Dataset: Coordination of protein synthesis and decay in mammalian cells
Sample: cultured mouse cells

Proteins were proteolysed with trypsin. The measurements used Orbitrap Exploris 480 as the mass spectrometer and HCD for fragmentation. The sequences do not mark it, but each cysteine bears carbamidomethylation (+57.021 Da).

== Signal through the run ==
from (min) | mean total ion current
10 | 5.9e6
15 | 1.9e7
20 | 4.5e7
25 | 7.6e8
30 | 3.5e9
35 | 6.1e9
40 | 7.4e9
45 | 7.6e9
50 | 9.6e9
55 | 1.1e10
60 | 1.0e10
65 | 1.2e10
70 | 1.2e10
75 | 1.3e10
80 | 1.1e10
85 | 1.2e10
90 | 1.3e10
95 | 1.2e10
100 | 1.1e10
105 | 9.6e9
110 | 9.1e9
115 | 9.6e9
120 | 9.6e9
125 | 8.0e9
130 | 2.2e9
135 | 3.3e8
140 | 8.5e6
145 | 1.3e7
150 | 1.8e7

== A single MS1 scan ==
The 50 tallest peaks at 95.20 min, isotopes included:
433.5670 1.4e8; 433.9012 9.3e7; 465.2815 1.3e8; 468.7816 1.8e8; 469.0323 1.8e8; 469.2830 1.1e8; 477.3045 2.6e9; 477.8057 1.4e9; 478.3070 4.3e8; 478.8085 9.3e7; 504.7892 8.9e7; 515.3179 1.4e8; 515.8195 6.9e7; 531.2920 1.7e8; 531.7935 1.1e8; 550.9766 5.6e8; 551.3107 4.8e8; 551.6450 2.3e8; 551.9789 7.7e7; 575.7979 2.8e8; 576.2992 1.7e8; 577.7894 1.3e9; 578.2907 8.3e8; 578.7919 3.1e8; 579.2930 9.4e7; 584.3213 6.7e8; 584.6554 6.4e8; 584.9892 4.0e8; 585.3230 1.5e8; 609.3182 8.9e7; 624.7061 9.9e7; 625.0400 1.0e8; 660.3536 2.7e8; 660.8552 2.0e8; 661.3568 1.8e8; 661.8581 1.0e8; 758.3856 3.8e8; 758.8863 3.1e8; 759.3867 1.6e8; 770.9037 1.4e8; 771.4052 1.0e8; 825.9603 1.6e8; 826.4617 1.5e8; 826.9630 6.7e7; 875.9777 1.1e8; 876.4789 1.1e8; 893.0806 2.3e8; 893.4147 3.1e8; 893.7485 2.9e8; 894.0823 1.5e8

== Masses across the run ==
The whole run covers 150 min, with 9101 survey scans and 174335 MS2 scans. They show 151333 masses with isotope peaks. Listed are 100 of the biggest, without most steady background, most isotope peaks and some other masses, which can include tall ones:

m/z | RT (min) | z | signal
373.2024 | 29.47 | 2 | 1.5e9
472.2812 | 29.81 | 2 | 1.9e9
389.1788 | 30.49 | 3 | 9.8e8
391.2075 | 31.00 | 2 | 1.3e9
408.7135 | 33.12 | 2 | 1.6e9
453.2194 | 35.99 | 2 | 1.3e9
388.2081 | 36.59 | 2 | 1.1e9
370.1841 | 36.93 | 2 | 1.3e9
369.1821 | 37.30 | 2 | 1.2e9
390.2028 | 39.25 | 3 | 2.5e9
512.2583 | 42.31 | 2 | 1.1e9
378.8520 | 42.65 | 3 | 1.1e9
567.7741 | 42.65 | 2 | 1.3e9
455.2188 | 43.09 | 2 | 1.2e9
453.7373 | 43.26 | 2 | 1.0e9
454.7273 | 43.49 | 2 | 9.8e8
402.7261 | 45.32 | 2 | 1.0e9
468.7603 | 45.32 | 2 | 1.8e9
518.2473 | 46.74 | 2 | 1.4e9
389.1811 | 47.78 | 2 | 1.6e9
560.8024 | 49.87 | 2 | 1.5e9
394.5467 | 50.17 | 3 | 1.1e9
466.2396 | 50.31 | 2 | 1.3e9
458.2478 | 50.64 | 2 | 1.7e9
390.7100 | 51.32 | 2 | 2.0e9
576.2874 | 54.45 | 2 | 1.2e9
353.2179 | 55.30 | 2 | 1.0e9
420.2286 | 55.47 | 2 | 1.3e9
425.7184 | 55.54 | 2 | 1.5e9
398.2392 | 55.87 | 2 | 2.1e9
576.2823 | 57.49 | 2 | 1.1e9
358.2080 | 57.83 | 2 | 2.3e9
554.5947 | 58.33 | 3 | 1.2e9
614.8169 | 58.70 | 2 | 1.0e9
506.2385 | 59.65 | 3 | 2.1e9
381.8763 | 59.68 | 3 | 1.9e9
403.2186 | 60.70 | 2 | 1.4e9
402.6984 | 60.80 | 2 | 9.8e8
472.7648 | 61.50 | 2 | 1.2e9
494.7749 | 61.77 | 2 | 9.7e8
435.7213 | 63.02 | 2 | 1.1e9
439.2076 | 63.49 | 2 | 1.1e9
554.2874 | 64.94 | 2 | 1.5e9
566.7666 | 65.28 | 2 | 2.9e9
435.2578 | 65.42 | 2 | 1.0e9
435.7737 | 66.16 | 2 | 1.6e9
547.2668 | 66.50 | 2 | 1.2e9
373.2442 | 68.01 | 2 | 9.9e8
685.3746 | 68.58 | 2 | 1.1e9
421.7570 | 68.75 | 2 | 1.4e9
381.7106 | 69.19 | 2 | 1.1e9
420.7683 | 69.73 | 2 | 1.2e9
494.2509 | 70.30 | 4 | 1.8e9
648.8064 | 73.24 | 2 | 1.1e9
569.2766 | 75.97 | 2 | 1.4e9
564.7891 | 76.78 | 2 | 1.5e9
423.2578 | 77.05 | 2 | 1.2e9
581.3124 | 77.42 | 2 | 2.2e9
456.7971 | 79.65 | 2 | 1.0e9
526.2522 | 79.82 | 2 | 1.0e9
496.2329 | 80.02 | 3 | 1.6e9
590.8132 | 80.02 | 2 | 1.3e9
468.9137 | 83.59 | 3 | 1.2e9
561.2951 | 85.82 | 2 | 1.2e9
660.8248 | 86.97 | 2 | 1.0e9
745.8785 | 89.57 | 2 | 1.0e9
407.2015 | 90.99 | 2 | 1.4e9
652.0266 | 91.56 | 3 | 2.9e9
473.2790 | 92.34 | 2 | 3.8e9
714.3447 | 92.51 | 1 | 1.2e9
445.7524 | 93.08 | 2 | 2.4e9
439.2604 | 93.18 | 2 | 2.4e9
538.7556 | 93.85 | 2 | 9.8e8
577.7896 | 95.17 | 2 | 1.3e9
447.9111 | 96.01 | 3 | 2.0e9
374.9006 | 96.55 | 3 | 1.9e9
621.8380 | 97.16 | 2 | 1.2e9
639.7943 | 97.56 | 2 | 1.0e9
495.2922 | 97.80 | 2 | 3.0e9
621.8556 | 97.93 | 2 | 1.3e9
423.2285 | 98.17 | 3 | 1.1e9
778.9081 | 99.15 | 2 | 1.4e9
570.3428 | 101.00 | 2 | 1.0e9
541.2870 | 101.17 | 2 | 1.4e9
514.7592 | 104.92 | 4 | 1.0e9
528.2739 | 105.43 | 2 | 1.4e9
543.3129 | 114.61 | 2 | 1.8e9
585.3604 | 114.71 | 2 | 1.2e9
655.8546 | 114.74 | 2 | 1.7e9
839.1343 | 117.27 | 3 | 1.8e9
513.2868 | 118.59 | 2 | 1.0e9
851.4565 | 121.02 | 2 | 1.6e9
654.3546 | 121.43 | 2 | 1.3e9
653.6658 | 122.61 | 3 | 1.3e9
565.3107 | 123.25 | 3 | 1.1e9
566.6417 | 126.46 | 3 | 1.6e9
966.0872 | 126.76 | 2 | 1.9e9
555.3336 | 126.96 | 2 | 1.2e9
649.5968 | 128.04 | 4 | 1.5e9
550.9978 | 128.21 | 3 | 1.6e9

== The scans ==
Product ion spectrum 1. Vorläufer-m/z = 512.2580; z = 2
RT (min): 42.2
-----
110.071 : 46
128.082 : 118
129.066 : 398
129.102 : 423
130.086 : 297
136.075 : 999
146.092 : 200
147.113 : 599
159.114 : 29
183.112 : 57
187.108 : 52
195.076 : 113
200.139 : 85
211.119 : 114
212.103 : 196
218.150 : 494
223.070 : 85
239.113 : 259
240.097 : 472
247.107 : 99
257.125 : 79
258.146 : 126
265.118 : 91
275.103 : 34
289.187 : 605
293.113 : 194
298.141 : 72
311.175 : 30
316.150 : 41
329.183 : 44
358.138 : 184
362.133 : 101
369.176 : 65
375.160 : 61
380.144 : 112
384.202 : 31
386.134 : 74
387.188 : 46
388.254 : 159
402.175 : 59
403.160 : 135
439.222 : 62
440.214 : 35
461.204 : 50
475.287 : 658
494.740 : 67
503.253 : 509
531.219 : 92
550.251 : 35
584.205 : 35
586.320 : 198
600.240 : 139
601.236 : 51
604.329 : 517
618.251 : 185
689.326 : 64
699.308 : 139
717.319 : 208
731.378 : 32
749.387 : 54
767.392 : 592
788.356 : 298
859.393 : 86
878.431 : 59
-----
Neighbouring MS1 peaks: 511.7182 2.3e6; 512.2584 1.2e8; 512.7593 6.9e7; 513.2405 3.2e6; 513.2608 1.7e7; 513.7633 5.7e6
Possible sequences: {"QQYESVAAK": "very strong"}
Matched peaks: {"129.102": "y1-H2O", "130.086": "y1-NH3", "136.075": "imm. Y", "147.113": "y1", "159.114": "internal-SV-CO", "187.108": "internal-SV", "200.139": "y2-H2O", "218.150": "y2", "239.113": "b2-H2O", "240.097": "b2-NH3", "257.125": "b2", "258.146": "internal-SVA", "265.118": "internal-YE-CO", "275.103": "internal-YE-H2O", "289.187": "y3", "293.113": "internal-YE", "298.141": "internal-ESV-H2O", "316.150": "internal-ESV", "329.183": "internal-SVAA", "362.133": "internal-YES-H2O", "380.144": "internal-YES", "384.202": "y7++", "387.188": "internal-ESVA", "388.254": "y4", "402.175": "b3-H2O", "403.160": "b3-NH3", "439.222": "y8-H2O++", "475.287": "y5", "503.253": "prec-H2O++", "531.219": "b4-H2O", "586.320": "y6-H2O", "604.329": "y6", "618.251": "b5-H2O", "717.319": "b6-H2O", "749.387": "y7-H2O", "767.392": "y7", "788.356": "b7-H2O", "859.393": "b8-H2O", "878.431": "y8-NH3"}

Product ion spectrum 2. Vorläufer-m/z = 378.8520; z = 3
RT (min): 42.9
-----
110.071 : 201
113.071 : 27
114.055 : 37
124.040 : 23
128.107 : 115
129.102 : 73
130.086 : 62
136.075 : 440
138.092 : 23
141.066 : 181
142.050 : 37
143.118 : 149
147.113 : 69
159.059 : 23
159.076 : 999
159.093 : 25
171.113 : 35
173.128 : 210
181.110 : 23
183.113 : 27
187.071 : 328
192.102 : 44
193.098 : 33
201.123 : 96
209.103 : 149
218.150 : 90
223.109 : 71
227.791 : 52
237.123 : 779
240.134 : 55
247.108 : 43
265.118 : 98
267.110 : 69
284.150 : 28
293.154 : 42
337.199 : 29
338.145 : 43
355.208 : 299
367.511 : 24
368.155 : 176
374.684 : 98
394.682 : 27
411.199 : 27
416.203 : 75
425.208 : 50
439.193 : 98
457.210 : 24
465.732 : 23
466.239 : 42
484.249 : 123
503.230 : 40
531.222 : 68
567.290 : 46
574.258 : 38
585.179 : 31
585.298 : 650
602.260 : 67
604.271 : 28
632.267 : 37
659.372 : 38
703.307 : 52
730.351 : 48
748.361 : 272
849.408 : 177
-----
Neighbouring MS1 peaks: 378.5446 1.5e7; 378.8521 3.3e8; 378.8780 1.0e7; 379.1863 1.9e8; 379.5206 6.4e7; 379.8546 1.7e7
Possible sequences: {"DAVTYTEHAK": "very strong"}
Matched peaks: {"110.071": "imm. H", "129.102": "y1-H2O", "130.086": "y1-NH3", "136.075": "imm. Y", "143.118": "internal-AV-CO", "147.113": "y1", "159.076": "a2", "171.113": "internal-AV", "181.110": "internal-HA-CO", "187.071": "b2", "201.123": "y2-NH3", "209.103": "internal-HA", "218.150": "y2", "237.123": "internal-TY-CO", "247.108": "internal-TY-H2O", "265.118": "internal-TY", "267.110": "internal-EH", "284.150": "y5-H2O++", "293.154": "y5++", "337.199": "y3-H2O", "338.145": "internal-EHA", "355.208": "y3", "368.155": "internal-TEH", "374.684": "y6++", "416.203": "y7-H2O++", "425.208": "y7++", "439.193": "internal-TEHA", "466.239": "y4-H2O", "484.249": "y4", "531.222": "internal-YTEH", "567.290": "y5-H2O", "585.298": "y5", "730.351": "y6-H2O", "748.361": "y6", "849.408": "y7"}

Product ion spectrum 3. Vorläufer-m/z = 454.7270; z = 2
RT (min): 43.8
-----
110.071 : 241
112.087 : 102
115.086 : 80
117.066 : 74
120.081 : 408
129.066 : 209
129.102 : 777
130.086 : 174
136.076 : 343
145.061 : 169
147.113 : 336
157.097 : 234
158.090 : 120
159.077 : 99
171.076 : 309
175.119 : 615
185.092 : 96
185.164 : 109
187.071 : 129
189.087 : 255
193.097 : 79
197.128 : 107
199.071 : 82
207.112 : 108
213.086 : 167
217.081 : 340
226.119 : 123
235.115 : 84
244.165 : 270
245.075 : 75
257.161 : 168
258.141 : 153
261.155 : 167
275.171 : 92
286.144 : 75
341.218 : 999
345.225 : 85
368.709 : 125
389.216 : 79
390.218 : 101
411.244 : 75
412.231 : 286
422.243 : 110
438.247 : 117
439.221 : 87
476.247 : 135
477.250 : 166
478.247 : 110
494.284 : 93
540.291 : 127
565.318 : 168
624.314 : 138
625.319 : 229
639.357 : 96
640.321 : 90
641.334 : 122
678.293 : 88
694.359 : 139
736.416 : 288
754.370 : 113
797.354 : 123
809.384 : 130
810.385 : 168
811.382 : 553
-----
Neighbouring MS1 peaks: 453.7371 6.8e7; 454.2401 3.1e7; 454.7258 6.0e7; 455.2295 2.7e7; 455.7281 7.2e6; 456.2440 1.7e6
Possible sequences: {"VGEFSGANK": "very strong"}
Matched peaks: {"120.081": "imm. F", "129.102": "a2", "130.086": "y1-NH3", "147.113": "y1", "157.097": "b2", "258.141": "a3", "261.155": "y2", "286.144": "b3", "389.216": "y4", "476.247": "y5", "809.384": "y8"}

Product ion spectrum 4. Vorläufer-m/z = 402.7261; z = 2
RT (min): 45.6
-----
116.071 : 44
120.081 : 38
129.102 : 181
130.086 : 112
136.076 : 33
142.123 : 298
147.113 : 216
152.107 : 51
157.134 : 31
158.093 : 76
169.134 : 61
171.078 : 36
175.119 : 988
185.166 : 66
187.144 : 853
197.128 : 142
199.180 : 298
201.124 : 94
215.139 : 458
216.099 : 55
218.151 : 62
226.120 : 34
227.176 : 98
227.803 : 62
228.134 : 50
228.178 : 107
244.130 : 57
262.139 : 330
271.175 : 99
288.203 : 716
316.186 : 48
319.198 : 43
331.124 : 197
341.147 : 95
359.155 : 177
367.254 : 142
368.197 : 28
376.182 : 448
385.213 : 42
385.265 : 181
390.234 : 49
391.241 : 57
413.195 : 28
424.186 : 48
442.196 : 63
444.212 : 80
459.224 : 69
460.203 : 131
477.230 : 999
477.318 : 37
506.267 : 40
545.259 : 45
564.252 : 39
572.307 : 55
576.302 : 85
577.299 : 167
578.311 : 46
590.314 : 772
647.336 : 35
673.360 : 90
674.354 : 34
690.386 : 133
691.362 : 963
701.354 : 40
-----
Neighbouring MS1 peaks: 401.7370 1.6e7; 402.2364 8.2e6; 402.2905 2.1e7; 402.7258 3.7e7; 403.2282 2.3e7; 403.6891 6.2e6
Possible sequences: {"ITITNDK": "very strong"}
Matched peaks: {"129.102": "y1-H2O", "130.086": "y1-NH3", "147.113": "y1", "187.144": "a2", "197.128": "b2-H2O", "215.139": "b2", "216.099": "internal-TN", "244.130": "y2-H2O", "262.139": "y2", "316.186": "internal-TIT", "331.124": "internal-TND", "359.155": "y3-NH3", "376.182": "y3", "459.224": "y4-H2O", "460.203": "y4-NH3", "477.230": "y4", "572.307": "y5-H2O", "590.314": "y5", "691.362": "y6"}

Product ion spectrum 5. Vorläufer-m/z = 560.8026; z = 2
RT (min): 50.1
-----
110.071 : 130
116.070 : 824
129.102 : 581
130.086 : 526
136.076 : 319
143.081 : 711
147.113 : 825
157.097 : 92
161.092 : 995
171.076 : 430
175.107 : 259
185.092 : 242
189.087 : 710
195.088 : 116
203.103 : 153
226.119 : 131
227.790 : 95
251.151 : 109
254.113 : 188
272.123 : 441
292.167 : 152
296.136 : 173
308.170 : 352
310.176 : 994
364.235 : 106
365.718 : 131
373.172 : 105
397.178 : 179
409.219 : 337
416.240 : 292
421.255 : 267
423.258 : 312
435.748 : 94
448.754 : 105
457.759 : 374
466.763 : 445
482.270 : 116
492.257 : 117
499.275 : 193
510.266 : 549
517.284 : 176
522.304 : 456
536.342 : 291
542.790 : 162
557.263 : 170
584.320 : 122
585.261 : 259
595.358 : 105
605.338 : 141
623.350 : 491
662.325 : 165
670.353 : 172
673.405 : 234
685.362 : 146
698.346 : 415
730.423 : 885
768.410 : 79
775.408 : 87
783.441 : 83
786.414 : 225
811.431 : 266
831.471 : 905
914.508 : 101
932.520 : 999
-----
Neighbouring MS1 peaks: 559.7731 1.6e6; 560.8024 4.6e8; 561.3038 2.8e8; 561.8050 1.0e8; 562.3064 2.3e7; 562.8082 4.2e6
Possible sequences: {"STTTGHLIYK": "very strong"}
Matched peaks: {"110.071": "imm. H", "129.102": "y1-H2O", "130.086": "y1-NH3", "136.076": "imm. Y", "147.113": "y1", "161.092": "a2", "171.076": "b2-H2O", "175.107": "internal-TT-CO", "185.092": "internal-TT-H2O", "189.087": "b2", "195.088": "internal-GH", "203.103": "internal-TT", "251.151": "internal-HL", "272.123": "b3-H2O", "292.167": "y2-H2O", "296.136": "internal-TGH", "308.170": "internal-GHL", "310.176": "y2", "364.235": "internal-HLI", "365.718": "y6++", "373.172": "b4-H2O", "409.219": "internal-TGHL", "416.240": "y7++", "421.255": "internal-GHLI", "423.258": "y3", "457.759": "y8-H2O++", "466.763": "y8++", "517.284": "y9++", "536.342": "y4", "585.261": "b6", "670.353": "a7", "673.405": "y5", "698.346": "b7", "730.423": "y6", "811.431": "b8", "831.471": "y7", "914.508": "y8-H2O", "932.520": "y8"}

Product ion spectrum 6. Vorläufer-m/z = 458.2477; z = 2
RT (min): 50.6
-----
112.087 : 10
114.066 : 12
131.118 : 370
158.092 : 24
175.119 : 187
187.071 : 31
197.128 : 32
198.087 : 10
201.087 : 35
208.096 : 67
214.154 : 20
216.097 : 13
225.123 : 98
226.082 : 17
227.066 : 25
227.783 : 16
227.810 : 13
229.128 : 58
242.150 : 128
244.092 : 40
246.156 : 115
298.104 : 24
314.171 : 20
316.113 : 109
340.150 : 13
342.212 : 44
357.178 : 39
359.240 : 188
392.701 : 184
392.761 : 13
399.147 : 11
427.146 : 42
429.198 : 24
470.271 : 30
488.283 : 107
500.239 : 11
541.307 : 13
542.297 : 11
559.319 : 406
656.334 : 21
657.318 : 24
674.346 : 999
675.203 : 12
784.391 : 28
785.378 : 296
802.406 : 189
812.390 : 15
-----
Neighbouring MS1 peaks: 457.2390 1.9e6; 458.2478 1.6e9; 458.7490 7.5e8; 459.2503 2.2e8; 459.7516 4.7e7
Possible sequences: {"LQDAEIAR": "very strong"}
Matched peaks: {"112.087": "imm. R-NH3", "158.092": "y1-NH3", "175.119": "y1", "187.071": "internal-DA", "201.087": "internal-AE", "214.154": "a2", "216.097": "internal-QD-CO", "225.123": "b2-NH3", "229.128": "y2-NH3", "242.150": "b2", "244.092": "internal-QD", "246.156": "y2", "298.104": "internal-DAE-H2O", "314.171": "internal-AEI", "316.113": "internal-DAE", "340.150": "b3-NH3", "342.212": "y3-NH3", "357.178": "b3", "359.240": "y3", "392.701": "y7-H2O++", "429.198": "internal-DAEI", "470.271": "y4-H2O", "488.283": "y4", "541.307": "y5-H2O", "542.297": "y5-NH3", "559.319": "y5", "656.334": "y6-H2O", "657.318": "y6-NH3", "674.346": "y6", "784.391": "y7-H2O", "785.378": "y7-NH3", "802.406": "y7"}

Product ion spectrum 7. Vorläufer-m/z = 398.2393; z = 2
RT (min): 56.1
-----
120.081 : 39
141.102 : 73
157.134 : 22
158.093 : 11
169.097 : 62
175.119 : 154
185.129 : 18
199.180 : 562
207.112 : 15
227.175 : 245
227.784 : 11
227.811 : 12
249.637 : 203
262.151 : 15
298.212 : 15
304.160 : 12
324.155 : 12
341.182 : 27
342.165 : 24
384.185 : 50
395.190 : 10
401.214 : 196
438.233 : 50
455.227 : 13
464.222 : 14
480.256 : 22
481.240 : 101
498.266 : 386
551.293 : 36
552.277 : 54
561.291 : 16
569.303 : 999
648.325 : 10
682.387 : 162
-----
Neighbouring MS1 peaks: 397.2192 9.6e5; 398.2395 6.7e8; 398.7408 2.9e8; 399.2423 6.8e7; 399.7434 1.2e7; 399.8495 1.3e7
Possible sequences: {"IIAPPER": "very strong"}
Matched peaks: {"141.102": "internal-AP-CO", "157.134": "internal-IA-CO", "158.093": "y1-NH3", "169.097": "internal-AP", "175.119": "y1", "185.129": "internal-IA", "199.180": "a2", "227.175": "b2", "249.637": "y4++", "298.212": "b3", "304.160": "y2", "324.155": "internal-PPE", "384.185": "y3-NH3", "395.190": "internal-APPE", "401.214": "y3", "480.256": "y4-H2O", "481.240": "y4-NH3", "498.266": "y4", "551.293": "y5-H2O", "552.277": "y5-NH3", "569.303": "y5", "682.387": "y6"}

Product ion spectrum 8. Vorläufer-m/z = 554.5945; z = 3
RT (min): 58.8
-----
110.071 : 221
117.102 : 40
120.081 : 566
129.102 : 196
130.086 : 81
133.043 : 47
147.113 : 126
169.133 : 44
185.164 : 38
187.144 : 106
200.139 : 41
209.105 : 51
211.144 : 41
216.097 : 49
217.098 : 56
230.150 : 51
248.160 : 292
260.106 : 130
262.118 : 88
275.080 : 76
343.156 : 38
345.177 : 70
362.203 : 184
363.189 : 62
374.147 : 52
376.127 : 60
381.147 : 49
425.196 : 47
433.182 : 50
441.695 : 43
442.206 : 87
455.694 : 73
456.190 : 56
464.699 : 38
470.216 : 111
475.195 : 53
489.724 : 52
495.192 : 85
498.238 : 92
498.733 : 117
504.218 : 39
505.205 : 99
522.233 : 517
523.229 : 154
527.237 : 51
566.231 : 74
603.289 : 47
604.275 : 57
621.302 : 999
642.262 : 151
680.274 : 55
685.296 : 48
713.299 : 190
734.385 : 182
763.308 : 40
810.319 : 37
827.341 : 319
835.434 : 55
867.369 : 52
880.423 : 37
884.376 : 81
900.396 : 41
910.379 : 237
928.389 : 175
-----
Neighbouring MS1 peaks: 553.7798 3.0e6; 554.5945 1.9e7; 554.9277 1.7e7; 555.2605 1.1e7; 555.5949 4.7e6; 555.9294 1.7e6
Possible sequences: {"FNAHGDANTIVCNTK": "very strong"}
Matched peaks: {"110.071": "imm. H", "120.081": "imm. F", "129.102": "y1-H2O", "130.086": "y1-NH3", "133.043": "imm. C(cam)", "147.113": "y1", "209.105": "internal-AH", "216.097": "internal-NT", "230.150": "y2-H2O", "248.160": "y2", "260.106": "internal-VC", "262.118": "b2", "275.080": "internal-CN", "345.177": "y3-NH3", "362.203": "y3", "374.147": "internal-VCN", "376.127": "internal-CNT", "455.694": "b9-H2O++", "456.190": "b9-NH3++", "464.699": "b9++", "470.216": "b4", "475.195": "internal-VCNT", "504.218": "y4-H2O", "505.205": "y4-NH3", "522.233": "y4", "527.237": "b5", "603.289": "y5-H2O", "604.275": "y5-NH3", "621.302": "y5", "642.262": "b6", "713.299": "b7", "734.385": "y6", "810.319": "b8-NH3", "827.341": "b8", "835.434": "y7", "900.396": "a9", "910.379": "b9-H2O", "928.389": "b9"}

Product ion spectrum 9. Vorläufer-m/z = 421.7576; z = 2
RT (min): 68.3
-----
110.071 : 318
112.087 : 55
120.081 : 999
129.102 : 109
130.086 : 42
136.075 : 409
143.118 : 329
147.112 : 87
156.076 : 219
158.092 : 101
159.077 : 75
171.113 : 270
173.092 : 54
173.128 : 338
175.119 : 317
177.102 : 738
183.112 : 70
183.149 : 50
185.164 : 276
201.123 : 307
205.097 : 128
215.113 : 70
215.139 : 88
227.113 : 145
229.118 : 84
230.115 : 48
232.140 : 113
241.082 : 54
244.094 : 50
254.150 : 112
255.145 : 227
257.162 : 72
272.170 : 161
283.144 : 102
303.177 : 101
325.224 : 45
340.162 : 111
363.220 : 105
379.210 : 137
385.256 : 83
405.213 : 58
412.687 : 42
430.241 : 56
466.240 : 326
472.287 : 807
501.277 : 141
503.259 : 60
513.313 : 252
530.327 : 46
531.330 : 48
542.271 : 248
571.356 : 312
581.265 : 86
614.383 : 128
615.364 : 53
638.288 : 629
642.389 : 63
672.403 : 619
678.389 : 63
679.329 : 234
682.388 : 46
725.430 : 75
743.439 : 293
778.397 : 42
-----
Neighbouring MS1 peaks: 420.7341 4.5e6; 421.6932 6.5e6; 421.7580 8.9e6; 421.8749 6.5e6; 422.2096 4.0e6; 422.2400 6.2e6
Possible sequences: {"VATVSLPR": "very strong"}
Matched peaks: {"112.087": "imm. R-NH3", "143.118": "a2", "158.092": "y1-NH3", "171.113": "b2", "175.119": "y1", "254.150": "b3-H2O", "255.145": "y2-NH3", "272.170": "y2", "363.220": "y7-H2O++", "385.256": "y3", "472.287": "y4", "672.403": "y6", "725.430": "y7-H2O", "743.439": "y7"}
Further peaks fit a co-eluting peptide: LEENVHYFGR (3+, m/z 421.88): y2 232.140, y3 379.210, y4 542.271, y5 679.329, y6 778.397

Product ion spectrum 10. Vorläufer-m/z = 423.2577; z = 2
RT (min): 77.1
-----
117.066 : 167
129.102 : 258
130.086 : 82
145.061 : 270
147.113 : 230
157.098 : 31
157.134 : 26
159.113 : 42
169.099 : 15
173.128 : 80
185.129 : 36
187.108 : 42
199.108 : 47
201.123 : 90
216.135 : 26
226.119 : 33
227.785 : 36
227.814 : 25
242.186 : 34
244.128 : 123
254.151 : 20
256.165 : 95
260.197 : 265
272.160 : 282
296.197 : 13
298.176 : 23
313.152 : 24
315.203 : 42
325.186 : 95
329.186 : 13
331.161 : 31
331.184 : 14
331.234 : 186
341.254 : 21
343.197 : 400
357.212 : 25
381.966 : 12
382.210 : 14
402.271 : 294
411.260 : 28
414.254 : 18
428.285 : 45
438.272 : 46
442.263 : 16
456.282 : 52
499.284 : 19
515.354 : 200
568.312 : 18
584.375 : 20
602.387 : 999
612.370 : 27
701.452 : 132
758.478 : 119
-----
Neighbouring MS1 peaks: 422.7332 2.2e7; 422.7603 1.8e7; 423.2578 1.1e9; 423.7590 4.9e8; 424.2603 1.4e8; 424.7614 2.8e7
Possible sequences: {"SGVSLAALK": "very strong"}
Matched peaks: {"117.066": "a2", "129.102": "y1-H2O", "130.086": "y1-NH3", "145.061": "b2", "147.113": "y1", "157.098": "internal-GV", "157.134": "internal-LA-CO", "159.113": "internal-VS-CO", "173.128": "internal-SL-CO", "185.129": "internal-LA", "187.108": "internal-VS", "201.123": "internal-SL", "216.135": "a3", "226.119": "b3-H2O", "242.186": "y2-H2O", "244.128": "b3", "254.151": "internal-SLA-H2O", "256.165": "internal-LAA", "260.197": "y2", "272.160": "internal-SLA", "313.152": "b4-H2O", "331.161": "b4", "331.234": "y3", "343.197": "internal-SLAA", "357.212": "internal-GVSL", "402.271": "y4", "414.254": "prec-H2O++", "515.354": "y5", "568.312": "b7-H2O", "584.375": "y6-H2O", "602.387": "y6", "701.452": "y7", "758.478": "y8"}

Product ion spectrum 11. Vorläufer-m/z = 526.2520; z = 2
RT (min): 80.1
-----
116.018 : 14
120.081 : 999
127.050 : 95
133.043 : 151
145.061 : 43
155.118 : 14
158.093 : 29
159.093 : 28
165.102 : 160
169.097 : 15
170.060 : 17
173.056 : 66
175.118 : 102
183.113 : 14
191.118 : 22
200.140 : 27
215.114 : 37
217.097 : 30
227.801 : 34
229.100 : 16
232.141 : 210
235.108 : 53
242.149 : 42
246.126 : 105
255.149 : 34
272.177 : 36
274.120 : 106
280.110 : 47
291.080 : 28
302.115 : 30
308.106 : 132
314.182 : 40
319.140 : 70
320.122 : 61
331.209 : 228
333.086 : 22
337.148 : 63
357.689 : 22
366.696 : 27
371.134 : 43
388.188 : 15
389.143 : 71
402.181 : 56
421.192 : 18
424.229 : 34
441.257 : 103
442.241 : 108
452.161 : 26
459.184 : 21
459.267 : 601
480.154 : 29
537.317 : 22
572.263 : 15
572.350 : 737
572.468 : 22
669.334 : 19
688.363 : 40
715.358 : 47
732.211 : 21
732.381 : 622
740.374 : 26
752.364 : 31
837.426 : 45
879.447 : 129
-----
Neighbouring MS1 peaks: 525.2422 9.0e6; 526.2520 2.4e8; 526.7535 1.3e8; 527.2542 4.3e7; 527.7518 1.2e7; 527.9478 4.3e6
Possible sequences: {"GDFCIQVGR": "very strong"}
Matched peaks: {"120.081": "imm. F", "133.043": "imm. C(cam)", "145.061": "a2", "158.093": "y1-NH3", "173.056": "b2", "175.118": "y1", "215.114": "y2-NH3", "232.141": "y2", "242.149": "internal-IQ", "246.126": "internal-CI-CO", "274.120": "internal-CI", "280.110": "internal-FC-CO", "302.115": "b3-H2O", "308.106": "internal-FC", "314.182": "y3-NH3", "320.122": "b3", "331.209": "y3", "366.696": "y6++", "402.181": "internal-CIQ", "421.192": "internal-FCI", "441.257": "y4-H2O", "442.241": "y4-NH3", "452.161": "a4", "459.267": "y4", "480.154": "b4", "572.350": "y5", "715.358": "y6-NH3", "732.381": "y6", "879.447": "y7"}

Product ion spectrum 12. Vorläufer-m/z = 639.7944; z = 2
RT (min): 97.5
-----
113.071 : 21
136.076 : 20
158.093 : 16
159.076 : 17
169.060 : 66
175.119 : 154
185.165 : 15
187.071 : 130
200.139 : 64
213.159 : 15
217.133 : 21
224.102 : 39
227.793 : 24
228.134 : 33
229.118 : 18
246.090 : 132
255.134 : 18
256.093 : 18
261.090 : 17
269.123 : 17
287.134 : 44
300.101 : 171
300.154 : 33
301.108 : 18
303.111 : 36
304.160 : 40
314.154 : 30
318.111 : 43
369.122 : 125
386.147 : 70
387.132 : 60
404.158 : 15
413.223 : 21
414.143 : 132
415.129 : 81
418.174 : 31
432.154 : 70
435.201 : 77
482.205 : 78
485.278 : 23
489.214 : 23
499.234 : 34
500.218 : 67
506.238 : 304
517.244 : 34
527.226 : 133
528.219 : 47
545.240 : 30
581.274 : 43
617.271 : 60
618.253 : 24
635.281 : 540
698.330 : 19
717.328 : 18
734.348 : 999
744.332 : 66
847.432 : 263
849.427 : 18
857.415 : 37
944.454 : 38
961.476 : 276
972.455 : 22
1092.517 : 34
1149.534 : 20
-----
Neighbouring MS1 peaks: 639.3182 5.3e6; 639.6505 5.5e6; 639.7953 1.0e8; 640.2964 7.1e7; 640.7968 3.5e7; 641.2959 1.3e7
Possible sequences: {"EGMNIVEAMER": "very strong"}
Matched peaks: {"158.093": "y1-NH3", "159.076": "a2", "169.060": "b2-H2O", "175.119": "y1", "185.165": "internal-IV-CO", "187.071": "b2", "200.139": "internal-NI-CO", "213.159": "internal-IV", "228.134": "internal-NI", "229.118": "internal-VE", "246.090": "internal-MN", "261.090": "internal-ME", "287.134": "y2-NH3", "300.101": "b3-H2O", "300.154": "internal-VEA", "303.111": "internal-GMN", "304.160": "y2", "318.111": "b3", "404.158": "a4", "414.143": "b4-H2O", "415.129": "b4-NH3", "418.174": "y3-NH3", "432.154": "b4", "435.201": "y3", "489.214": "y4-NH3", "506.238": "y4", "517.244": "a5", "527.226": "b5-H2O", "545.240": "b5", "617.271": "y5-H2O", "618.253": "y5-NH3", "635.281": "y5", "717.328": "y6-NH3", "734.348": "y6", "847.432": "y7", "944.454": "y8-NH3", "961.476": "y8", "1092.517": "y9", "1149.534": "y10"}

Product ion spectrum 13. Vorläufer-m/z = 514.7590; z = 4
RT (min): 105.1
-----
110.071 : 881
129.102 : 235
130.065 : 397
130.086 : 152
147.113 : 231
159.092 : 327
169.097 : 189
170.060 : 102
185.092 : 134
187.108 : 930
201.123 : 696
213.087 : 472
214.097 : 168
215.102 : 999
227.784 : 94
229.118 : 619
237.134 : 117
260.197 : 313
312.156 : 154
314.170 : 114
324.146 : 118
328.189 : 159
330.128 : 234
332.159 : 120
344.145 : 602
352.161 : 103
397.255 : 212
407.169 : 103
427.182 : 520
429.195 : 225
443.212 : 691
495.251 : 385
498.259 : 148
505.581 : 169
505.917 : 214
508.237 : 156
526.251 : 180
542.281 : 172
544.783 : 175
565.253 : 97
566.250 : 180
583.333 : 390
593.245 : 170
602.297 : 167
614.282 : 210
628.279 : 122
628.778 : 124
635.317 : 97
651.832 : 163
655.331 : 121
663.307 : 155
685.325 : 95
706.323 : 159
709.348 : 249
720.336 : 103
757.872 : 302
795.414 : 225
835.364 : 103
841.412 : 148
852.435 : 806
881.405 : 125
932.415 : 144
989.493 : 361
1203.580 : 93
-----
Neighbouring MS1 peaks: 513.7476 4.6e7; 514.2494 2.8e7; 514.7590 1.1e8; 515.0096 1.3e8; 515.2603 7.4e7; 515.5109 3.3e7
Possible sequences: {"VDIDVPDVDVHGPDWHLK": "very strong"}
Matched peaks: {"110.071": "imm. H", "129.102": "y1-H2O", "130.086": "y1-NH3", "147.113": "y1", "159.092": "imm. W", "185.092": "internal-PD-CO", "187.108": "a2", "201.123": "internal-DI-CO", "213.087": "internal-PD", "215.102": "b2", "229.118": "internal-DI", "237.134": "internal-VH", "260.197": "y2", "312.156": "internal-DVP", "314.170": "internal-VDV", "324.146": "internal-WH", "328.189": "b3", "330.128": "internal-DVD", "344.145": "internal-DID", "352.161": "internal-DVH", "397.255": "y3", "407.169": "internal-HGPD", "427.182": "internal-DVPD", "429.195": "internal-DVDV", "443.212": "b4", "495.251": "y8++", "505.581": "y13+++", "505.917": "y13+++ isotope", "526.251": "internal-PDVDV", "542.281": "b5", "544.783": "y9++", "583.333": "y4", "602.297": "y10++", "651.832": "y11++", "663.307": "internal-PDVDVH", "709.348": "y12++", "757.872": "y13++", "795.414": "y6", "852.435": "y7", "989.493": "y8", "1203.580": "y10"}

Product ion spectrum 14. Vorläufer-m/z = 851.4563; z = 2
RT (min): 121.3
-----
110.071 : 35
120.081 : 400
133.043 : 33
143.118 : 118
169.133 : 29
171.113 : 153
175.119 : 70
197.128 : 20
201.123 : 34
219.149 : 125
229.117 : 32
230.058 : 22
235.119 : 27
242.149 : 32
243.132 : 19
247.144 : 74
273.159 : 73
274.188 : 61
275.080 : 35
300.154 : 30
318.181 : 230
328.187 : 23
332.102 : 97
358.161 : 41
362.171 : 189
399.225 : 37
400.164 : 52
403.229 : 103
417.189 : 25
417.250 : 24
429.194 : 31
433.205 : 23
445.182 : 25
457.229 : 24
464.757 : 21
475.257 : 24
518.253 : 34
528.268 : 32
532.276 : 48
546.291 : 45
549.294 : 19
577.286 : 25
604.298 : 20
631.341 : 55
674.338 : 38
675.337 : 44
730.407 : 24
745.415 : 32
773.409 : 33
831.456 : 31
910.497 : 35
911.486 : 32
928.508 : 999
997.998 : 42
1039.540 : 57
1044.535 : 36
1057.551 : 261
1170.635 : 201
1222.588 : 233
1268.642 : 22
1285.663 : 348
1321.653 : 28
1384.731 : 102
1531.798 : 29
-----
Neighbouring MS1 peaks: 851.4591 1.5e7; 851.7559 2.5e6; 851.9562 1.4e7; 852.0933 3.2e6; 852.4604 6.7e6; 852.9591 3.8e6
Possible sequences: {"AVFVDLEPTVIDEVR": "very strong"}
Matched peaks: {"120.081": "imm. F", "143.118": "a2", "171.113": "b2", "175.119": "y1", "201.123": "internal-TV", "219.149": "internal-VF-CO", "229.117": "internal-DL", "243.132": "internal-LE", "247.144": "internal-VF", "274.188": "y2", "318.181": "b3", "328.187": "internal-VDL", "358.161": "internal-DLE", "362.171": "internal-FVD", "403.229": "y3", "417.250": "b4", "457.229": "internal-VDLE", "464.757": "y8++", "475.257": "internal-FVDL", "518.253": "y4", "532.276": "b5", "631.341": "y5", "730.407": "y6", "831.456": "y7", "910.497": "y8-H2O", "911.486": "y8-NH3", "928.508": "y8", "1039.540": "y9-H2O", "1057.551": "y9", "1170.635": "y10", "1268.642": "y11-NH3", "1285.663": "y11", "1384.731": "y12", "1531.798": "y13"}

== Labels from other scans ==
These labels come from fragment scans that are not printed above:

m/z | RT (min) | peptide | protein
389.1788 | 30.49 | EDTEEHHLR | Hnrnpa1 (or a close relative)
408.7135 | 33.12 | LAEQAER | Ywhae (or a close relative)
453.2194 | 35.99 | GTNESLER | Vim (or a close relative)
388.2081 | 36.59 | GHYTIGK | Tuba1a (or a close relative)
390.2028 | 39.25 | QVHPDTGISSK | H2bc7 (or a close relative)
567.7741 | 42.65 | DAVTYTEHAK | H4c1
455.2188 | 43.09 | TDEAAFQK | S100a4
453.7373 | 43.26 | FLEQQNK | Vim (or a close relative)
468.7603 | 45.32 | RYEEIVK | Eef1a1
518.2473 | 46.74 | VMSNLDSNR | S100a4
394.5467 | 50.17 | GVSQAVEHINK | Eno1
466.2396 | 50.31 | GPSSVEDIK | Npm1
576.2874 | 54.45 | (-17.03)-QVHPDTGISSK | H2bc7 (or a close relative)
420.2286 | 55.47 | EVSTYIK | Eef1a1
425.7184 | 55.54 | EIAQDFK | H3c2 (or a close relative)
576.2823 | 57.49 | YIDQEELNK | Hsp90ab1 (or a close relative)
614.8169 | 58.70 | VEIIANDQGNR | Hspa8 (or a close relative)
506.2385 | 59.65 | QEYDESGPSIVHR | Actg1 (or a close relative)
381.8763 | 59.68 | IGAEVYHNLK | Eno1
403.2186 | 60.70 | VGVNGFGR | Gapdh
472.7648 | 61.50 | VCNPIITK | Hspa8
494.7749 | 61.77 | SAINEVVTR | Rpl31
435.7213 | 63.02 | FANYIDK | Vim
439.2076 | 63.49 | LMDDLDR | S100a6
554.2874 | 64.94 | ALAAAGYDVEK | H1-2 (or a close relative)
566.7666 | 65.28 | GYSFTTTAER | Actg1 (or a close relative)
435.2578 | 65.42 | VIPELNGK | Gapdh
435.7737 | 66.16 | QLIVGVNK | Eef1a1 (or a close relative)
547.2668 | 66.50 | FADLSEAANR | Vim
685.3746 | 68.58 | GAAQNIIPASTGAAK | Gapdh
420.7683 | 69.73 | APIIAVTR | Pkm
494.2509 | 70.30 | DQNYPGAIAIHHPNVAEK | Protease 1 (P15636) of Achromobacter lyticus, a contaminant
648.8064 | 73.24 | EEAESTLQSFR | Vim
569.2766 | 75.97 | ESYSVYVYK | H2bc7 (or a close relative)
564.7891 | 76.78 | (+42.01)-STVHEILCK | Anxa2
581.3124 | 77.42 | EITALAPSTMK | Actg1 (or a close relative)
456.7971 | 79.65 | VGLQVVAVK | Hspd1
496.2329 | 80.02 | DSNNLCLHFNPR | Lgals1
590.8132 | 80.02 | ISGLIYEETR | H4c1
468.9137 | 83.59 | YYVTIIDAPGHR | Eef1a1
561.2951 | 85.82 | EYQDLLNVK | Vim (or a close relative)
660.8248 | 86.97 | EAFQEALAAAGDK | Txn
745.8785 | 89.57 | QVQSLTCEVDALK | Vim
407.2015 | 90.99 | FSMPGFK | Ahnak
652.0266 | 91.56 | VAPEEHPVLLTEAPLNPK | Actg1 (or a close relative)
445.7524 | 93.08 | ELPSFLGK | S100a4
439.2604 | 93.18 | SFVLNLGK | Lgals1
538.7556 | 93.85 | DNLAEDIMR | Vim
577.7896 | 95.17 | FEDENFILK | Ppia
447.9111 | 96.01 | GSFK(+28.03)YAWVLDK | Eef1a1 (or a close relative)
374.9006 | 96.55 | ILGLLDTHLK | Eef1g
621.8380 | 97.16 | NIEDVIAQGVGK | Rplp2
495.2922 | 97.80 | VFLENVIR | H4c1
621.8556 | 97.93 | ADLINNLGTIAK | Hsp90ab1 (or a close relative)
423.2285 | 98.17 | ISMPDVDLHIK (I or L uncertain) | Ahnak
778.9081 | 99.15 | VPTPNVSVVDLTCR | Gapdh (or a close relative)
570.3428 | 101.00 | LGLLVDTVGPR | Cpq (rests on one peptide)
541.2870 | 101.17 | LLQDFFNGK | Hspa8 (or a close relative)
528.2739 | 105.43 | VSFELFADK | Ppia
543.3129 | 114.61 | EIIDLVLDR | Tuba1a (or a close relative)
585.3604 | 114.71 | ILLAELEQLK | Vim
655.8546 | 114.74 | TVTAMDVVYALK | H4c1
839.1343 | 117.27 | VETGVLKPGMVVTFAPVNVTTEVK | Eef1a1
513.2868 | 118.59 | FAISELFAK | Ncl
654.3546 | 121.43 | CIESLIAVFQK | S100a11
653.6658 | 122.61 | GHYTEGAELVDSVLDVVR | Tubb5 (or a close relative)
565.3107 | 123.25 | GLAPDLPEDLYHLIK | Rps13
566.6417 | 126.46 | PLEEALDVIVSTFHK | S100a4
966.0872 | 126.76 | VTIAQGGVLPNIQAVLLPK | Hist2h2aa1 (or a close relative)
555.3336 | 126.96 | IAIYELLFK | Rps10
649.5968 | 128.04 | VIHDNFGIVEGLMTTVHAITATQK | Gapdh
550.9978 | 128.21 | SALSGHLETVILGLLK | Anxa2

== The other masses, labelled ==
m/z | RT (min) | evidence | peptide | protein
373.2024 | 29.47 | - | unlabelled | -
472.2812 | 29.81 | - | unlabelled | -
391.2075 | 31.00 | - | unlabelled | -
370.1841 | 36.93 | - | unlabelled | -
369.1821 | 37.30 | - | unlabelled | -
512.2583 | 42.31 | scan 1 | QQYESVAAK | Vim
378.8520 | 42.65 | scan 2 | DAVTYTEHAK | H4c1
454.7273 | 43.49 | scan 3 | VGEFSGANK | Txn
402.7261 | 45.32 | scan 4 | ITITNDK | Hspa8 (or a close relative)
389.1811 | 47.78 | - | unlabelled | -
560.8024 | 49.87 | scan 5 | STTTGHLIYK | Eef1a1 (or a close relative)
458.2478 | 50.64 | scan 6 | LQDAEIAR | S100a6
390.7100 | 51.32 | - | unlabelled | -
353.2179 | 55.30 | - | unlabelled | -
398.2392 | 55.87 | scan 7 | IIAPPER | Actg1 (or a close relative)
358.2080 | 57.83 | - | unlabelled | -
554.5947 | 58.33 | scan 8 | FNAHGDANTIVCNTK | Lgals1
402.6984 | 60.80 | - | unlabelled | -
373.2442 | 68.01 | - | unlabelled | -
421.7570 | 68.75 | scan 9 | VATVSLPR | Trypsin (P00761) of Sus scrofa, a contaminant
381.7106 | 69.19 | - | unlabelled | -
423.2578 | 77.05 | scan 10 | SGVSLAALK | H1-2 (or a close relative)
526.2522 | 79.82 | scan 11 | GDFCIQVGR | Nme2 (or a close relative)
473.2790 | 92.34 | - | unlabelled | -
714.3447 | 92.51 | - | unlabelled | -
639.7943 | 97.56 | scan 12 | EGMNIVEAMER | Ppia
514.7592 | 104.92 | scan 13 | VDIDVPDVDVHGPDWHLK | Ahnak
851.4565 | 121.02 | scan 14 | AVFVDLEPTVIDEVR | Tuba1a (or a close relative)

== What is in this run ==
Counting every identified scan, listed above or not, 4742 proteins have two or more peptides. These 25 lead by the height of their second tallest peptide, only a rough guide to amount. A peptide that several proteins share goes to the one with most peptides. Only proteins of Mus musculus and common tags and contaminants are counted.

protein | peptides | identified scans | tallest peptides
Actin, cytoplasmic 2 (Actg1, P63260) | 78 | 746 | 3.8e9 3.4e9 2.9e9
Elongation factor 1-alpha 1 (Eef1a1, P10126) | 60 | 577 | 3.0e9 2.8e9 2.4e9
Histone H2B type 1-F/J/L (H2bc7, P10853) (or a close relative) | 24 | 133 | 4.2e9 2.6e9 2.6e9
Histone H2A type 2-A (Hist2h2aa1, Q6GSS7) (or a close relative) | 15 | 60 | 3.3e9 2.5e9 1.9e9
Histone H3.2 (H3c2, P84228) | 9 | 41 | 2.9e9 1.9e9 1.5e9
Histone H4 (H4c1, P62806) | 21 | 117 | 3.0e9 1.7e9 1.3e9
Galectin-1 (Lgals1, P16045) | 31 | 231 | 2.4e9 1.6e9 1.2e9
Tubulin alpha-1A chain (Tuba1a, P68369) (or a close relative) | 44 | 228 | 1.8e9 1.6e9 1.1e9
14-3-3 protein epsilon (Ywhae, P62259) | 27 | 128 | 2.0e9 1.6e9 1.2e9
Protein S100-A4 (S100a4, P07091) | 20 | 127 | 2.4e9 1.6e9 1.4e9
Annexin A2 (Anxa2, P07356) | 44 | 151 | 1.6e9 1.5e9 8.8e8
Glyceraldehyde-3-phosphate dehydrogenase (Gapdh, P16858) | 45 | 312 | 1.5e9 1.4e9 1.4e9
Heat shock cognate 71 kDa protein (Hspa8, P63017) | 69 | 366 | 1.4e9 1.3e9 1.2e9
Tubulin beta-5 chain (Tubb5, P99024) | 40 | 296 | 1.4e9 1.3e9 9.1e8
Peptidyl-prolyl cis-trans isomerase A (Ppia, P17742) | 23 | 135 | 1.4e9 1.3e9 1.0e9
Vimentin (Vim, P20152) | 72 | 418 | 1.3e9 1.2e9 1.2e9
Pyruvate kinase PKM (Pkm, P52480) | 77 | 311 | 1.2e9 1.2e9 9.2e8
Histone H1.2 (H1-2, P15864) | 13 | 32 | 1.5e9 1.2e9 9.0e8
AHNAK nucleoprotein (Ahnak, E9Q616) | 338 | 889 | 1.4e9 1.1e9 1.0e9
Alpha-enolase (Eno1, P17182) | 45 | 324 | 1.9e9 1.1e9 9.4e8
Heat shock protein HSP 90-beta (Hsp90ab1, P11499) | 71 | 302 | 1.3e9 1.1e9 1.1e9
Protein S100-A6 (S100a6, P14069) | 10 | 44 | 1.7e9 1.1e9 9.4e8
Nucleoside diphosphate kinase B (Nme2, Q01768) | 27 | 149 | 1.0e9 1.0e9 7.9e8
Thioredoxin (Txn, P10639) | 9 | 60 | 1.0e9 9.8e8 9.1e8
60 kDa heat shock protein, mitochondrial (Hspd1, P63038) | 58 | 309 | 1.0e9 9.7e8 8.7e8